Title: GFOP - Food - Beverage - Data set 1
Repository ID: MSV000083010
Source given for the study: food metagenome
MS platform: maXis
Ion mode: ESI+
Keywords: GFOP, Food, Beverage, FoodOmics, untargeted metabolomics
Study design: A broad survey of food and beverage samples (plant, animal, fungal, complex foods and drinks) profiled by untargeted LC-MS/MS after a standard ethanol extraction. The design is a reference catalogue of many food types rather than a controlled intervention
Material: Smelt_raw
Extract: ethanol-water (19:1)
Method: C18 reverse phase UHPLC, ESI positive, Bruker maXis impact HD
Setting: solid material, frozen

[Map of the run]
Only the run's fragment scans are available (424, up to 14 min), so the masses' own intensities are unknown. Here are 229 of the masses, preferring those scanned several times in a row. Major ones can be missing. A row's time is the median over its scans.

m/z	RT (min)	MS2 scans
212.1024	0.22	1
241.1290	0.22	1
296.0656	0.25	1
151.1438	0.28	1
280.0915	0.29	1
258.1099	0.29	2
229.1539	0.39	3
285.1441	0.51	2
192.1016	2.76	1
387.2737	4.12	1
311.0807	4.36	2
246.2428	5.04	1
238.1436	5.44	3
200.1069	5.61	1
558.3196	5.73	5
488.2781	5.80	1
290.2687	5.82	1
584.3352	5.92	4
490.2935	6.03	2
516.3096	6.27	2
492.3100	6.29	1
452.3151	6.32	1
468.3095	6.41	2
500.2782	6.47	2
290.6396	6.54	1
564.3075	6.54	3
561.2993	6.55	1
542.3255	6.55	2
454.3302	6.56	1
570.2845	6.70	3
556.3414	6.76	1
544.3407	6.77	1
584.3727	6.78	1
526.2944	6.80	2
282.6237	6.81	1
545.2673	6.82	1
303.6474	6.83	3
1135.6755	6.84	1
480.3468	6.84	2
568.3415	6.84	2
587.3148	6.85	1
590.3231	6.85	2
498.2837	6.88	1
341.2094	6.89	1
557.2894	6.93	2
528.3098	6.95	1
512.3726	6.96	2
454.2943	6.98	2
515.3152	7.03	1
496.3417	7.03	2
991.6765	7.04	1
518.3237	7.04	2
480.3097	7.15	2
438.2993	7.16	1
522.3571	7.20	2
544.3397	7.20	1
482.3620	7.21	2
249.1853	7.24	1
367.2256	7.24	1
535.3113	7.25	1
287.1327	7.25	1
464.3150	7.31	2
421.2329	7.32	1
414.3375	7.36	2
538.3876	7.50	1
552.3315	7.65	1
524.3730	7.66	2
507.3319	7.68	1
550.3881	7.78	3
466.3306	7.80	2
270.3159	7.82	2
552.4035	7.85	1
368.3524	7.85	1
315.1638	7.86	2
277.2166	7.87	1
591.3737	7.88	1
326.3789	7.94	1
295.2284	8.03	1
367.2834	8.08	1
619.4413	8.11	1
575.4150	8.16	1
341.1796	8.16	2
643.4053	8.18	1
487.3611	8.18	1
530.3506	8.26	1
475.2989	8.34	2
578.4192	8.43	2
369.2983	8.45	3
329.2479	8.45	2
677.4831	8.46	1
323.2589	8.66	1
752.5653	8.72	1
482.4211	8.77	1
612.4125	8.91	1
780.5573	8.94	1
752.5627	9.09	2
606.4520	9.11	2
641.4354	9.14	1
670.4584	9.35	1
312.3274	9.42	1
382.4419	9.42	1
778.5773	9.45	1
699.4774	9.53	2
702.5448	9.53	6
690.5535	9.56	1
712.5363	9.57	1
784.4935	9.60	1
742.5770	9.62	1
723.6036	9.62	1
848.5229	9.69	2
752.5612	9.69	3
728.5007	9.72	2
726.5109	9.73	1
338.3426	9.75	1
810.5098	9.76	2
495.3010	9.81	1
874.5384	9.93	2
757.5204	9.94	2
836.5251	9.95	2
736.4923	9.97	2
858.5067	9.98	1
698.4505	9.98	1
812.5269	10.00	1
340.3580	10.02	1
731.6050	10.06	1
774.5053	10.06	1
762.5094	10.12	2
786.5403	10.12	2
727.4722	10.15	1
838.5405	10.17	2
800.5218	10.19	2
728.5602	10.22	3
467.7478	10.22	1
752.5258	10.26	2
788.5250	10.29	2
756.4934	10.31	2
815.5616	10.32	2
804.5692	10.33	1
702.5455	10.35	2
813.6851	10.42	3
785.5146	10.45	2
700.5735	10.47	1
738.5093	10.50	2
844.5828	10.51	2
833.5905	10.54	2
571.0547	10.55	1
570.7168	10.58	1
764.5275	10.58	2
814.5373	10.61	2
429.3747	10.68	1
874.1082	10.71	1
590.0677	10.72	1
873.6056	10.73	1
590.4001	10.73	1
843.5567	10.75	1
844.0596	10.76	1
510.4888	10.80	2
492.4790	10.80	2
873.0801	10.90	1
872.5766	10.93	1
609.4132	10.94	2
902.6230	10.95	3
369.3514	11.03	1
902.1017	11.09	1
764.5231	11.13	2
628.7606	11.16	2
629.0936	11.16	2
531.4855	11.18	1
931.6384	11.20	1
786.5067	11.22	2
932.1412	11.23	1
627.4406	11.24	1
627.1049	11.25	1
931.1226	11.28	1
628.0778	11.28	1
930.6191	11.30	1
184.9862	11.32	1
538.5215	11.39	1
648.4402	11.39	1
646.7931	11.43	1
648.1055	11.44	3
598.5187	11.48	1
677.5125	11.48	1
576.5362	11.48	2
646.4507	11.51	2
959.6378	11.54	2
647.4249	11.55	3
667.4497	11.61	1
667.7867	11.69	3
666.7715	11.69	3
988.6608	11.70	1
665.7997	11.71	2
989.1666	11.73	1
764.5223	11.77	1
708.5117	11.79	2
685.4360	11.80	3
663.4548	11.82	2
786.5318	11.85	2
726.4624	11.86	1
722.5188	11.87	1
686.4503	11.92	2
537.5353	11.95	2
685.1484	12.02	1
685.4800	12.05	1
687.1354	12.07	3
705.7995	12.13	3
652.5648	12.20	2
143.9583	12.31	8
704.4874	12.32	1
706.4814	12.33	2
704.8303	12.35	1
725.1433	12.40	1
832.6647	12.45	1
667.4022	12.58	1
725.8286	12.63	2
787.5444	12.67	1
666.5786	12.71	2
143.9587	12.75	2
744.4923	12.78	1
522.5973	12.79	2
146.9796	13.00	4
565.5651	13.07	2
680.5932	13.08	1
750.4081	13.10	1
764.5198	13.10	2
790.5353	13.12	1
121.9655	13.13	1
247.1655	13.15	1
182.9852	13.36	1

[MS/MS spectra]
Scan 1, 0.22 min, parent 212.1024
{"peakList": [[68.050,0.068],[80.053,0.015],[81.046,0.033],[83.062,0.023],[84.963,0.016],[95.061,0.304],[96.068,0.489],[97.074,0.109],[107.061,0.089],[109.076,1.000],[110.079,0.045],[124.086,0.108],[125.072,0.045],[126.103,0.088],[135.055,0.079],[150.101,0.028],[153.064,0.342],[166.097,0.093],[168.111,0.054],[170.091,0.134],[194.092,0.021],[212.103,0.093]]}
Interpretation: Likely N-Acetyl-3-methylhistidine, CC(=O)NC(Cc1cncn1C)C(=O)O (C9H13N3O3, [M+H]+). Confidence 0.78. Likely class: Carboxylic acids and derivatives.
Ranked candidates for C9H13N3O3 [M+H]+:
  N-Acetyl-3-methylhistidine, CC(=O)NC(Cc1cncn1C)C(=O)O 0.78
  N-Acetyl-1-methyl-histidine, CC(=O)NC(Cc1cn(C)cn1)C(=O)O 0.03
  other 0.19
Fragment ions:
  68.050 = C4H6N+
  95.061 = C5H7N2+
  107.061 = C6H7N2+
  109.076 = C6H9N2+
  124.086 = C6H10N3+ loss of C3H4O3
  125.072 = C6H9N2O+ loss of C3H5NO2
  126.103 = C6H12N3+ loss of C3H2O3
  135.055 = C7H7N2O+ loss of C2H7NO2
  166.097 = C8H12N3O+ loss of CH2O2
  212.103 = precursor

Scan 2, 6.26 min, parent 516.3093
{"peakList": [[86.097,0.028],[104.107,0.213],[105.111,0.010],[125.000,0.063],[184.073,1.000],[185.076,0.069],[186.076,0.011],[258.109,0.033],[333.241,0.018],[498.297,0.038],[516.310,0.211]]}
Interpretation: LPC 18:4, C26H46NO7P, [M+H]+; lysophosphatidylcholine by its class-specific fragments.
Fragment ions:
  104.107 = C5H14NO+
  125.000 = C2H6O4P+
  516.310 = precursor

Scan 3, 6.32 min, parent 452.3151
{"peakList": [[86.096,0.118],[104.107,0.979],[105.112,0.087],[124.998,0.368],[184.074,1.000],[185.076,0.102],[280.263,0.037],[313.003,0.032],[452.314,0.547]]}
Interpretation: A weak lead: LPC O-14:1, C22H46NO6P, [M+H]+. Confidence 0.57.
Fragment ions:
  86.096 = C5H12N+
  104.107 = C5H14NO+
  452.314 = precursor

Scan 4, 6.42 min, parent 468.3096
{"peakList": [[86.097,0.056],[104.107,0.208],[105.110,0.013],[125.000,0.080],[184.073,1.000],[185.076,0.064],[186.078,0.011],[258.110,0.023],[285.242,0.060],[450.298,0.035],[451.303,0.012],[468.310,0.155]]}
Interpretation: LPC 14:0, C22H46NO7P, [M+H]+; lysophosphatidylcholine by its class-specific fragments.
Fragment ions:
  86.097 = C5H12N+
  104.107 = C5H14NO+
  125.000 = C2H6O4P+
  285.242 = C17H33O3+
  468.310 = precursor

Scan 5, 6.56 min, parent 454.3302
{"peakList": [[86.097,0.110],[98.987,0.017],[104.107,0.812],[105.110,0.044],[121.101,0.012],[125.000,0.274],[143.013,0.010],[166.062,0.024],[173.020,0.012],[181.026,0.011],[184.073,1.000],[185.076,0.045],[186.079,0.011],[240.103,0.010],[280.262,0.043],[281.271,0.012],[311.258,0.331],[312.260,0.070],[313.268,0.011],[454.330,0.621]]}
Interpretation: Likely the lipid LPC O-14:0 (C22H48NO6P, [M+H]+). Confidence 0.79.
Fragment ions:
  86.097 = C5H12N+
  104.107 = C5H14NO+
  125.000 = C2H6O4P+
  311.258 = C19H35O3+
  454.330 = precursor

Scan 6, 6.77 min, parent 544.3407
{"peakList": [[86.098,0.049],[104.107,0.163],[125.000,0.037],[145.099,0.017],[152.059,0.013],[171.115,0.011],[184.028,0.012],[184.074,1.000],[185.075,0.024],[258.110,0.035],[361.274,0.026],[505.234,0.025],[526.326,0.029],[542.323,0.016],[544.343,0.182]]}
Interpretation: Level 3: LPC 20:4 | C28H50NO7P | [M+H]+.
Fragment ions:
  104.107 = C5H14NO+
  544.343 = precursor

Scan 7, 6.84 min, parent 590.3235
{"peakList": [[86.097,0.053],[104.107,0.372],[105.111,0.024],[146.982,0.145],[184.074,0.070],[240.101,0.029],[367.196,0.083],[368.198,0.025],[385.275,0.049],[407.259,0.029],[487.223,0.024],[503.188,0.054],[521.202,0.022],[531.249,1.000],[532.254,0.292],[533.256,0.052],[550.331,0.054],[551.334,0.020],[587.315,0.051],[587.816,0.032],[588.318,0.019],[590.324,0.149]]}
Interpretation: A weak lead: LPC 22:6, C30H50NO7P, [M+Na]+. Confidence 0.62.
Fragment ions:
  86.097 = C5H12N+
  104.107 = C5H14NO+
  146.982 = C2H5NaO4P+
  385.275 = C25H37O3+
  531.249 = C27H41NaO7P+ loss of C3H9N
  550.331 = C30H49NO6P+ loss of HNaO

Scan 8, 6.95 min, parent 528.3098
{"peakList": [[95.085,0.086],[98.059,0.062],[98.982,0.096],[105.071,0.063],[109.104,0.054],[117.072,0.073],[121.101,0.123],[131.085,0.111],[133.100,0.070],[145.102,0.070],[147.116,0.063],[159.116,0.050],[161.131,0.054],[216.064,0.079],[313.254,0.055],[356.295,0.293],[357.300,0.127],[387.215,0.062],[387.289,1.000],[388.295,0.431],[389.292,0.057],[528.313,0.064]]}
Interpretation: lysophosphatidylethanolamine; LPE 22:5; C27H46NO7P; [M+H]+.
Fragment ions:
  95.085 = C7H11+
  98.059 = C5H8NO+
  121.101 = C9H13+
  131.085 = C10H11+
  133.100 = C10H13+
  145.102 = C11H13+
  147.116 = C11H15+
  216.064 = C5H15NO6P+
  313.254 = C22H33O+
  356.295 = C24H38NO+
  387.289 = C25H39O3+
  528.313 = precursor

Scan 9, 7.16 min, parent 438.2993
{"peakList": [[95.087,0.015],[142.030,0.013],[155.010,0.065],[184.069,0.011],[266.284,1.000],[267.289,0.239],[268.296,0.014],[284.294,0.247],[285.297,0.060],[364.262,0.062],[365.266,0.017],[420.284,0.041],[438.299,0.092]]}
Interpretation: [M+H]+ of C21H44NO6P. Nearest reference: LPE O-16:1; the fit is partial.
Fragment ions:
  155.010 = C3H8O5P+
  266.284 = C18H36N+
  284.294 = C18H38NO+
  364.262 = C18H39NO4P+ loss of C3H6O2
  438.299 = precursor

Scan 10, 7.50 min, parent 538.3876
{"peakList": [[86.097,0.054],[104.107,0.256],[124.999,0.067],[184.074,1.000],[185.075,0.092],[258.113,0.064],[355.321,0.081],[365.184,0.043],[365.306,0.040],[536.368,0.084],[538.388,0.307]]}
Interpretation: [M+H]+ of LPC 19:0, C27H56NO7P (rule-based lipid annotation).
Fragment ions:
  86.097 = C5H12N+
  104.107 = C5H14NO+
  124.999 = C2H6O4P+
  355.321 = C22H43O3+
  538.388 = precursor

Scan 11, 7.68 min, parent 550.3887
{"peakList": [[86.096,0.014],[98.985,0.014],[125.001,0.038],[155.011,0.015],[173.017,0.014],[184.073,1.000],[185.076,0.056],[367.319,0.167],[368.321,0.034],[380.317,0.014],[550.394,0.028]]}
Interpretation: [M+H]+ of LPC 20:1, C28H56NO7P. Confidence 0.97.
Fragment ions:
  367.319 = C23H43O3+

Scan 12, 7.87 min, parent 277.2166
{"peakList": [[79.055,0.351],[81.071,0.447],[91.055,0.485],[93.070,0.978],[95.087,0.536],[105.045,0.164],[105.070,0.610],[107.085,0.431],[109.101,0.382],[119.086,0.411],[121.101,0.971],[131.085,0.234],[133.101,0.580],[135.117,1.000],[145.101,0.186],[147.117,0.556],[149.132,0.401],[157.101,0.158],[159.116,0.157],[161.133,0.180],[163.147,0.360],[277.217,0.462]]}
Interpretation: Lipid FA 18:3;O (C18H30O3, [M+H-H2O]+), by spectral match.
Fragment ions:
  81.071 = C6H9+
  91.055 = C7H7+
  93.070 = C7H9+
  105.070 = C8H9+
  107.085 = C8H11+
  109.101 = C8H13+
  119.086 = C9H11+
  121.101 = C9H13+
  131.085 = C10H11+
  133.101 = C10H13+
  135.117 = C10H15+
  145.101 = C11H13+
  147.117 = C11H15+
  149.132 = C11H17+
  159.116 = C12H15+
  161.133 = C12H17+
  163.147 = C12H19+
  277.217 = precursor

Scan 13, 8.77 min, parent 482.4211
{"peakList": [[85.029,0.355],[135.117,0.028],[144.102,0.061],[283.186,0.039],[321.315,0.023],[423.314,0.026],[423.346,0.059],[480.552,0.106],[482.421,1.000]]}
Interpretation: Lipid: CAR 22:1 (C29H55NO4, [M+H]+). Double-bond position and branching are not determined.
Fragment ions:
  85.029 = C4H5O2+
  135.117 = C10H15+
  144.102 = C7H14NO2+
  321.315 = C22H41O+
  423.346 = C26H47O4+ loss of C3H9N
  482.421 = precursor

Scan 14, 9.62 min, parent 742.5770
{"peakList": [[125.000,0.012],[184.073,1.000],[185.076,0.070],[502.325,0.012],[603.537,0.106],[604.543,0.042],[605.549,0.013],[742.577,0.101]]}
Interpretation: Level 3: PC O-34:3 | C42H80NO7P | [M+H]+.
Fragment ions:
  603.537 = C39H71O4+
  742.577 = precursor

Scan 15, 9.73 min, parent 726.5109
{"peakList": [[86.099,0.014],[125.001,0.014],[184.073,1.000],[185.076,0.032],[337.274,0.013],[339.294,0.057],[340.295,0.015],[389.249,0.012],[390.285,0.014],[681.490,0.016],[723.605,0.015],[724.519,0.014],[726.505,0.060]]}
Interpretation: Fragments are those of a phosphatidylcholine. Mass fits PC 32:4, C40H72NO8P, as [M+H]+.

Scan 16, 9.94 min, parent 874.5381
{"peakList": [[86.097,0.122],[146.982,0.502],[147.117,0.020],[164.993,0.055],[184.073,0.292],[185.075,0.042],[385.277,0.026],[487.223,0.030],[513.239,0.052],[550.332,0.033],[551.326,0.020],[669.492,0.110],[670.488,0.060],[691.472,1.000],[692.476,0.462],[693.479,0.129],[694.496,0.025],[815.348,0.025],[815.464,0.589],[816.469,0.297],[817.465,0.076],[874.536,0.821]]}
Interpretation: [M+Na]+ of PC 42:11, C50H78NO8P. Confidence 0.97.
Fragment ions:
  86.097 = C5H12N+
  146.982 = C2H5NaO4P+
  164.993 = C2H7NaO5P+
  815.464 = C47H69NaO8P+ loss of C3H9N
  816.469 = C47H70NaO8P+•
  874.536 = precursor

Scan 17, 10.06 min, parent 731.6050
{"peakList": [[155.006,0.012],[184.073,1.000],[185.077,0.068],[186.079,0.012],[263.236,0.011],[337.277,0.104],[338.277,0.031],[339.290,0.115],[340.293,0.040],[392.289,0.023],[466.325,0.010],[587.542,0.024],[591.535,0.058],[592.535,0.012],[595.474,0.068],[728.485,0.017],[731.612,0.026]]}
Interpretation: Lipid: SM 36:1;O2 (C41H83N2O6P, [M+H]+). Only the total of carbons and double bonds is known.

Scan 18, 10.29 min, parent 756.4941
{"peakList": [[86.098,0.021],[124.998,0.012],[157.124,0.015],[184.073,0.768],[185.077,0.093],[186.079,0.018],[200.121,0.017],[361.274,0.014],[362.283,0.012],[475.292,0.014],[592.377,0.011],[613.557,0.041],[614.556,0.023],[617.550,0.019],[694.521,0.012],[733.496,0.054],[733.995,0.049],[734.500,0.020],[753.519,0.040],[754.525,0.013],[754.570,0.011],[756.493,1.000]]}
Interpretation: Likely the lipid PC 36:8 (C44H72NO8P, [M+H-H2O]+). A better scan would help confirm this. Confidence 0.72.

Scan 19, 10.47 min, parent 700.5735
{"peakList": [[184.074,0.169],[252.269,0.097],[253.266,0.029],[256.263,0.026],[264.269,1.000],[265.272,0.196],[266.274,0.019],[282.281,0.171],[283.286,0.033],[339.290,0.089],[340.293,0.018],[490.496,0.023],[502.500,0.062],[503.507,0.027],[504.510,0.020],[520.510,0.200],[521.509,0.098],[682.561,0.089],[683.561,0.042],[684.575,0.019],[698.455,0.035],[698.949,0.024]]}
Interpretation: hexosylceramide; HexCer 18:1;O2/16:0; C40H77NO8; [M+H]+.
Fragment ions:
  252.269 = C17H34N+
  264.269 = C18H34N+
  282.281 = C18H36NO+
  339.290 = C21H39O3+
  502.500 = C34H64NO+
  520.510 = C34H66NO2+
  521.509 = C38H65+
  682.561 = C40H76NO7+ loss of H2O

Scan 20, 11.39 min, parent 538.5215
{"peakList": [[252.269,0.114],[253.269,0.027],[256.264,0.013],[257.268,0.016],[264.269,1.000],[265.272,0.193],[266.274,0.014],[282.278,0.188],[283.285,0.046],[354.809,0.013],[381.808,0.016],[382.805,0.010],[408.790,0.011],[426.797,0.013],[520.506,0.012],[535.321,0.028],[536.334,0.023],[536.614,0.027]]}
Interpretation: [M+H]+ of Cer 18:1;O2/16:0, C34H67NO3 (rule-based lipid annotation).
Fragment ions:
  252.269 = C17H34N+
  264.269 = C18H34N+
  282.278 = C18H36NO+

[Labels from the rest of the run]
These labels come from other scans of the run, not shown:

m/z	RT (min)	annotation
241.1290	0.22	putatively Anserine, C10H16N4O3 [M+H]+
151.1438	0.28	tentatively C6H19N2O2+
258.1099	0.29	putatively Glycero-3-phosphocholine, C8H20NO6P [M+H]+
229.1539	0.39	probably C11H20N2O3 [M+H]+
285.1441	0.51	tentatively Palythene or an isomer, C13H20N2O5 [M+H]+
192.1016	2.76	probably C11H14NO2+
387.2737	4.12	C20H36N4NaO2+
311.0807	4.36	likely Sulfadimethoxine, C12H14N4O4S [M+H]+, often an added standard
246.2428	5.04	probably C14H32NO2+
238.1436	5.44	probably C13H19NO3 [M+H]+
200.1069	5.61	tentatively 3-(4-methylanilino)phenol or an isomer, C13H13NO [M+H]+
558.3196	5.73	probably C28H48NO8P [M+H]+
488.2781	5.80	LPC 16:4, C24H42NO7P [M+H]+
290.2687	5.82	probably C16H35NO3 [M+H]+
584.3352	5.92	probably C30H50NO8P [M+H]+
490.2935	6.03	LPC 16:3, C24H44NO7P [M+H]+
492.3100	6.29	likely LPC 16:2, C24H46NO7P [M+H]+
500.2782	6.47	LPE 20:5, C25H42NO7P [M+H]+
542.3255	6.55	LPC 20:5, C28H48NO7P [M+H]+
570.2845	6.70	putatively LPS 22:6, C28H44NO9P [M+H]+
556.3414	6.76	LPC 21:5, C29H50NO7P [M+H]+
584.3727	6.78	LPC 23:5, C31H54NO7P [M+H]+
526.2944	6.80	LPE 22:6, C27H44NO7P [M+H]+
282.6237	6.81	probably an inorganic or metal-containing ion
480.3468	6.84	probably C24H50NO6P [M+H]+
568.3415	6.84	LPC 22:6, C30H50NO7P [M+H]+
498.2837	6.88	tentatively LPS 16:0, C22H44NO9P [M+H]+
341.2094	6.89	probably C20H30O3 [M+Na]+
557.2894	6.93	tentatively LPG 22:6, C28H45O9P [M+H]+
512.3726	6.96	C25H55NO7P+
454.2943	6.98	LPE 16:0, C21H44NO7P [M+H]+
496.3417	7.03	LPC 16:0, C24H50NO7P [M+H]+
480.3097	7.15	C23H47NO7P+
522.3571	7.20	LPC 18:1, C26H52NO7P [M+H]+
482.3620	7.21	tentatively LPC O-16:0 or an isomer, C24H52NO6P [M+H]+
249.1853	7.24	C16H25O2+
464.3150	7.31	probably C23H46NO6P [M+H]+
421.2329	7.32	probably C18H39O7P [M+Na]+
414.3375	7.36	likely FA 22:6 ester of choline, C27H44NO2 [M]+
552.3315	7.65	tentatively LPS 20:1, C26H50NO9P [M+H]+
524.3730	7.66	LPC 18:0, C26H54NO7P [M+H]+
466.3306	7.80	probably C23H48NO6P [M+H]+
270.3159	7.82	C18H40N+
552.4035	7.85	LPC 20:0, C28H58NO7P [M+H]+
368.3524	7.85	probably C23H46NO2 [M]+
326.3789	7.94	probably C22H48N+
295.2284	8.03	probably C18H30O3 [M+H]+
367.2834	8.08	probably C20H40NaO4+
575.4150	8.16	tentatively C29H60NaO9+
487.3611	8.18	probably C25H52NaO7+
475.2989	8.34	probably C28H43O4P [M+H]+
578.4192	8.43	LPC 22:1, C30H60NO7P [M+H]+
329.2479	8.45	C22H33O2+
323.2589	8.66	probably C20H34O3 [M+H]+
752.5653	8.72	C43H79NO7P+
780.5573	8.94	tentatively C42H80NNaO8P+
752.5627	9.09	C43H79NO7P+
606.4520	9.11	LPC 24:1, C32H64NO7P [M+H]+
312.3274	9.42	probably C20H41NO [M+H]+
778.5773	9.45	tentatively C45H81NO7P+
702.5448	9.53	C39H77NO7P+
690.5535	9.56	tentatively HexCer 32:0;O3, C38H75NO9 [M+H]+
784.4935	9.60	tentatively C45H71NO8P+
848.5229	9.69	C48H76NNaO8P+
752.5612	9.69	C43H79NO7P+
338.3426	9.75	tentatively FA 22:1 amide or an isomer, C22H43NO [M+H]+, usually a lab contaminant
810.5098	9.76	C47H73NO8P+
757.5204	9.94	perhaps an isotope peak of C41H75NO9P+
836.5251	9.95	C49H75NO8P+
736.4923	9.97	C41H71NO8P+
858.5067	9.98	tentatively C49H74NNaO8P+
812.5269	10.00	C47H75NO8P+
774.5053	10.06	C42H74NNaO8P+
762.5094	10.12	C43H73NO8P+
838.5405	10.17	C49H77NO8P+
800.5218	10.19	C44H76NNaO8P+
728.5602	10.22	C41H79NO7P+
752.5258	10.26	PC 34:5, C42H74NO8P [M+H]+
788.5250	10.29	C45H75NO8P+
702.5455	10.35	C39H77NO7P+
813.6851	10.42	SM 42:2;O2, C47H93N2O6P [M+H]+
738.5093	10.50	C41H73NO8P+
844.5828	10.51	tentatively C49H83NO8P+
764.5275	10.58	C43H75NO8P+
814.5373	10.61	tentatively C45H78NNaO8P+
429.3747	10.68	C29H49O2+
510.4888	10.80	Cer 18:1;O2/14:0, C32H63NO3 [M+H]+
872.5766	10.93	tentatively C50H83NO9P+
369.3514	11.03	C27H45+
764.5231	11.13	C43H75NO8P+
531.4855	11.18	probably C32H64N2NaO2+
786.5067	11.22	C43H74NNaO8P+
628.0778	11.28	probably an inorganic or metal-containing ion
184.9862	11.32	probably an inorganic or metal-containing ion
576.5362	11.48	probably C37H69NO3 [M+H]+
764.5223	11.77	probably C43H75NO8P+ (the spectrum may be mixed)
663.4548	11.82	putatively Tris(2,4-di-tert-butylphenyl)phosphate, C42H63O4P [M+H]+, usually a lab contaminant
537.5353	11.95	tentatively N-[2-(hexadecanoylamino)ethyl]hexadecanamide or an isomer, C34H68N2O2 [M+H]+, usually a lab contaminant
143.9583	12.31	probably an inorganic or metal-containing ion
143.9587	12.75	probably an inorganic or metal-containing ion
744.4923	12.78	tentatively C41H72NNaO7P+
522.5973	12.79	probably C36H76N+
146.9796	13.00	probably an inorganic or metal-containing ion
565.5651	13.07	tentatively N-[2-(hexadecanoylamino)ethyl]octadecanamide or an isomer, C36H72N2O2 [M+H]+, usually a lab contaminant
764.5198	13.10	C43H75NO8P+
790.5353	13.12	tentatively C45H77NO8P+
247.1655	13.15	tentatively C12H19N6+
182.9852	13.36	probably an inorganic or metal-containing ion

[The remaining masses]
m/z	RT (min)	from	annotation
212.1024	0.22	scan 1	likely N-Acetyl-3-methylhistidine, C9H13N3O3 [M+H]+
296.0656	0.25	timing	probably [M+K]+ of the molecule that gives 258.1099 (putatively Glycero-3-phosphocholine)
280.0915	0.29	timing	probably [M+Na]+ of the molecule that gives 258.1099 (putatively Glycero-3-phosphocholine)
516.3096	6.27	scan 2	LPC 18:4, C26H46NO7P [M+H]+
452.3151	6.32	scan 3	tentatively LPC O-14:1, C22H46NO6P [M+H]+
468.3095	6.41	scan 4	LPC 14:0, C22H46NO7P [M+H]+
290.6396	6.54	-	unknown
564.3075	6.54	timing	probably [M+Na]+ of the molecule that gives 542.3255 (LPC 20:5)
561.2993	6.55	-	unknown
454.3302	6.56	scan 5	likely LPC O-14:0, C22H48NO6P [M+H]+
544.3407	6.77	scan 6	LPC 20:4, C28H50NO7P [M+H]+
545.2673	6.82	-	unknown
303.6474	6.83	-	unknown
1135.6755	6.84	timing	probably [2M+H]+ of the molecule that gives 568.3415 (LPC 22:6)
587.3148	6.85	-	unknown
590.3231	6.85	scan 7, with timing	probably [M+Na]+ of the molecule that gives 568.3415 (LPC 22:6)
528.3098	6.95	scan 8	LPE 22:5, C27H46NO7P [M+H]+
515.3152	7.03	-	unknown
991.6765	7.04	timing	probably [2M+H]+ of the molecule that gives 496.3417 (LPC 16:0)
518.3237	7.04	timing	probably [M+Na]+ of the molecule that gives 496.3417 (LPC 16:0)
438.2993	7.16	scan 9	tentatively LPE O-16:1 or an isomer, C21H44NO6P [M+H]+
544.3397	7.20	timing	probably [M+Na]+ of the molecule that gives 522.3571 (LPC 18:1)
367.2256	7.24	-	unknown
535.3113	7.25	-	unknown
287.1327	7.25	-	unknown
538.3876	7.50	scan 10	LPC 19:0, C27H56NO7P [M+H]+
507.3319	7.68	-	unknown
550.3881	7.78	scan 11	LPC 20:1, C28H56NO7P [M+H]+
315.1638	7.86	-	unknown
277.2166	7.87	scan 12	putatively FA 18:3;O, C18H30O3 [M+H-H2O]+
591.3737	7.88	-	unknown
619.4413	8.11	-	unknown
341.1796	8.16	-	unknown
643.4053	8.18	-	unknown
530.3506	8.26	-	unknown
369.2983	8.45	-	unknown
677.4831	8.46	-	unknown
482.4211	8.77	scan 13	CAR 22:1, C29H55NO4 [M+H]+
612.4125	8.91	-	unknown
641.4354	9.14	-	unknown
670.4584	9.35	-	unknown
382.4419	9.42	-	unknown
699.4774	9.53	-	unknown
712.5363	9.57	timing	probably [M+Na]+ of the molecule that gives 690.5535 (tentatively HexCer 32:0;O3)
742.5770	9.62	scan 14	PC O-34:3, C42H80NO7P [M+H]+
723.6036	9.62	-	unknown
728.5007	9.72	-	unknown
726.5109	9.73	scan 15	PC 32:4, C40H72NO8P [M+H]+
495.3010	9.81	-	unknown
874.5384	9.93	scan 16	PC 42:11, C50H78NO8P [M+Na]+
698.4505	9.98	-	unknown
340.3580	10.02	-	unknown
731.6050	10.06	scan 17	SM 36:1;O2, C41H83N2O6P [M+H]+
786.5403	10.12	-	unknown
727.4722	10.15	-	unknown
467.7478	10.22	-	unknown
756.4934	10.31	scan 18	likely PC 36:8, C44H72NO8P [M+H-H2O]+
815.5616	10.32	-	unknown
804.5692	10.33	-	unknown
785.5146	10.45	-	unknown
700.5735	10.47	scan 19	HexCer 18:1;O2/16:0, C40H77NO8 [M+H]+
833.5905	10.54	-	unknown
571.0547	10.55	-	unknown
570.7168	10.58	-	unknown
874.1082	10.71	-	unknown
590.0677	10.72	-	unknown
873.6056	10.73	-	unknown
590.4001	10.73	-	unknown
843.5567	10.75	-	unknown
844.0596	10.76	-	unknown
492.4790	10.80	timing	probably [M+H-H2O]+ of the molecule that gives 510.4888 (Cer 18:1;O2/14:0)
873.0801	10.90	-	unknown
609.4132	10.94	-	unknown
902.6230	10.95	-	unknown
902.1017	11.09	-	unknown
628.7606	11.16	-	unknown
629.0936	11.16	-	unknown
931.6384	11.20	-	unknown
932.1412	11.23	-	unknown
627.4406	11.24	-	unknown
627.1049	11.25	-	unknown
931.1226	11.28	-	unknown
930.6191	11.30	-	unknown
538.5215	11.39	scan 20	Cer 18:1;O2/16:0, C34H67NO3 [M+H]+
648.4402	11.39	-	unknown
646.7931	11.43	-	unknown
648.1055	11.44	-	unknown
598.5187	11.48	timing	probably [M+Na]+ of the molecule that gives 576.5362 (C37H69NO3)
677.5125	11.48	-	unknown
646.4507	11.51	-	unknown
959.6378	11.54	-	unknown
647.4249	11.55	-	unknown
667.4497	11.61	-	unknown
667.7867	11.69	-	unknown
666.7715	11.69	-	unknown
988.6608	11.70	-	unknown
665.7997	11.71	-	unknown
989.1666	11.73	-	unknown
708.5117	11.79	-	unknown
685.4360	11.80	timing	probably [M+Na]+ of the molecule that gives 663.4548 (putatively Tris(2,4-di-tert-butylphenyl)phosphate), usually a lab contaminant
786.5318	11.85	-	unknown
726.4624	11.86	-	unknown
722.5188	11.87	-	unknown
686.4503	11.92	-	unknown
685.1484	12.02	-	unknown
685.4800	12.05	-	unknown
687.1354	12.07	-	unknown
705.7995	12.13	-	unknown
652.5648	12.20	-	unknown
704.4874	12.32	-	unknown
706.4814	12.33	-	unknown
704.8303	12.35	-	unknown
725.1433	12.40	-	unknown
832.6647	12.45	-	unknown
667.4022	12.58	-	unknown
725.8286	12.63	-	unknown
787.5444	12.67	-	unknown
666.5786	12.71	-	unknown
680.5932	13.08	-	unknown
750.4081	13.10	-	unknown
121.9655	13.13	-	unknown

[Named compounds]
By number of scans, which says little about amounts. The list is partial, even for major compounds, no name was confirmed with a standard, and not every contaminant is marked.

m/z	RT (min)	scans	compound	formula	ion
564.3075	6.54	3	LPC 20:5	C28H48NO7P	probably [M+Na]+
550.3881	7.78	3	LPC 20:1	C28H56NO7P	[M+H]+
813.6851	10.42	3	SM 42:2;O2	C47H93N2O6P	[M+H]+
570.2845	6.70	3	putatively LPS 22:6	C28H44NO9P	[M+H]+
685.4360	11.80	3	putatively Tris(2,4-di-tert-butylphenyl)phosphate, usually a lab contaminant	C42H63O4P	probably [M+Na]+
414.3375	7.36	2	likely FA 22:6 ester of choline	C27H44NO2	[M]+
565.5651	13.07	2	tentatively N-[2-(hexadecanoylamino)ethyl]octadecanamide or an isomer, usually a lab contaminant	C36H72N2O2	[M+H]+
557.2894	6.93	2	tentatively LPG 22:6	C28H45O9P	[M+H]+
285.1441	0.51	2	tentatively Palythene or an isomer	C13H20N2O5	[M+H]+
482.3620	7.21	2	tentatively LPC O-16:0 or an isomer	C24H52NO6P	[M+H]+
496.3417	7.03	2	LPC 16:0	C24H50NO7P	[M+H]+
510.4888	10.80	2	Cer 18:1;O2/14:0	C32H63NO3	[M+H]+
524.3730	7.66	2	LPC 18:0	C26H54NO7P	[M+H]+
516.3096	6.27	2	LPC 18:4	C26H46NO7P	[M+H]+
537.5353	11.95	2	tentatively N-[2-(hexadecanoylamino)ethyl]hexadecanamide or an isomer, usually a lab contaminant	C34H68N2O2	[M+H]+
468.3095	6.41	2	LPC 14:0	C22H46NO7P	[M+H]+
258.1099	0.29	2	putatively Glycero-3-phosphocholine	C8H20NO6P	[M+H]+
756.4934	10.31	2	likely PC 36:8	C44H72NO8P	[M+H-H2O]+
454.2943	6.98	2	LPE 16:0	C21H44NO7P	[M+H]+
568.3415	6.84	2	LPC 22:6	C30H50NO7P	[M+H]+
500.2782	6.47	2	LPE 20:5	C25H42NO7P	[M+H]+
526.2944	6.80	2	LPE 22:6	C27H44NO7P	[M+H]+
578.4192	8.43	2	LPC 22:1	C30H60NO7P	[M+H]+
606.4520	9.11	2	LPC 24:1	C32H64NO7P	[M+H]+
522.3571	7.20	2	LPC 18:1	C26H52NO7P	[M+H]+
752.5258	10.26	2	PC 34:5	C42H74NO8P	[M+H]+
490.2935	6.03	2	LPC 16:3	C24H44NO7P	[M+H]+
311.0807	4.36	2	likely Sulfadimethoxine, often an added standard	C12H14N4O4S	[M+H]+
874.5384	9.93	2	PC 42:11	C50H78NO8P	[M+Na]+
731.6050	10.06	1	SM 36:1;O2	C41H83N2O6P	[M+H]+
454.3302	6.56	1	likely LPC O-14:0	C22H48NO6P	[M+H]+
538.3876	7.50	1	LPC 19:0	C27H56NO7P	[M+H]+
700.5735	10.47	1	HexCer 18:1;O2/16:0	C40H77NO8	[M+H]+
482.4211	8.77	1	CAR 22:1	C29H55NO4	[M+H]+
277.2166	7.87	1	putatively FA 18:3;O	C18H30O3	[M+H-H2O]+
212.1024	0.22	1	likely N-Acetyl-3-methylhistidine	C9H13N3O3	[M+H]+
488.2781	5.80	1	LPC 16:4	C24H42NO7P	[M+H]+
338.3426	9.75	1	tentatively FA 22:1 amide or an isomer, usually a lab contaminant	C22H43NO	[M+H]+
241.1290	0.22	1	putatively Anserine	C10H16N4O3	[M+H]+
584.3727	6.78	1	LPC 23:5	C31H54NO7P	[M+H]+
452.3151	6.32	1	tentatively LPC O-14:1	C22H46NO6P	[M+H]+
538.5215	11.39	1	Cer 18:1;O2/16:0	C34H67NO3	[M+H]+
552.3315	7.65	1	tentatively LPS 20:1	C26H50NO9P	[M+H]+
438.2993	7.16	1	tentatively LPE O-16:1 or an isomer	C21H44NO6P	[M+H]+
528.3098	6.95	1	LPE 22:5	C27H46NO7P	[M+H]+
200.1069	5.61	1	tentatively 3-(4-methylanilino)phenol or an isomer	C13H13NO	[M+H]+
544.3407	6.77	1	LPC 20:4	C28H50NO7P	[M+H]+
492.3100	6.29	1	likely LPC 16:2	C24H46NO7P	[M+H]+
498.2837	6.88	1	tentatively LPS 16:0	C22H44NO9P	[M+H]+
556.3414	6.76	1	LPC 21:5	C29H50NO7P	[M+H]+
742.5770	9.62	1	PC O-34:3	C42H80NO7P	[M+H]+
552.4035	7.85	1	LPC 20:0	C28H58NO7P	[M+H]+
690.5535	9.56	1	tentatively HexCer 32:0;O3	C38H75NO9	[M+H]+
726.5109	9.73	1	PC 32:4	C40H72NO8P	[M+H]+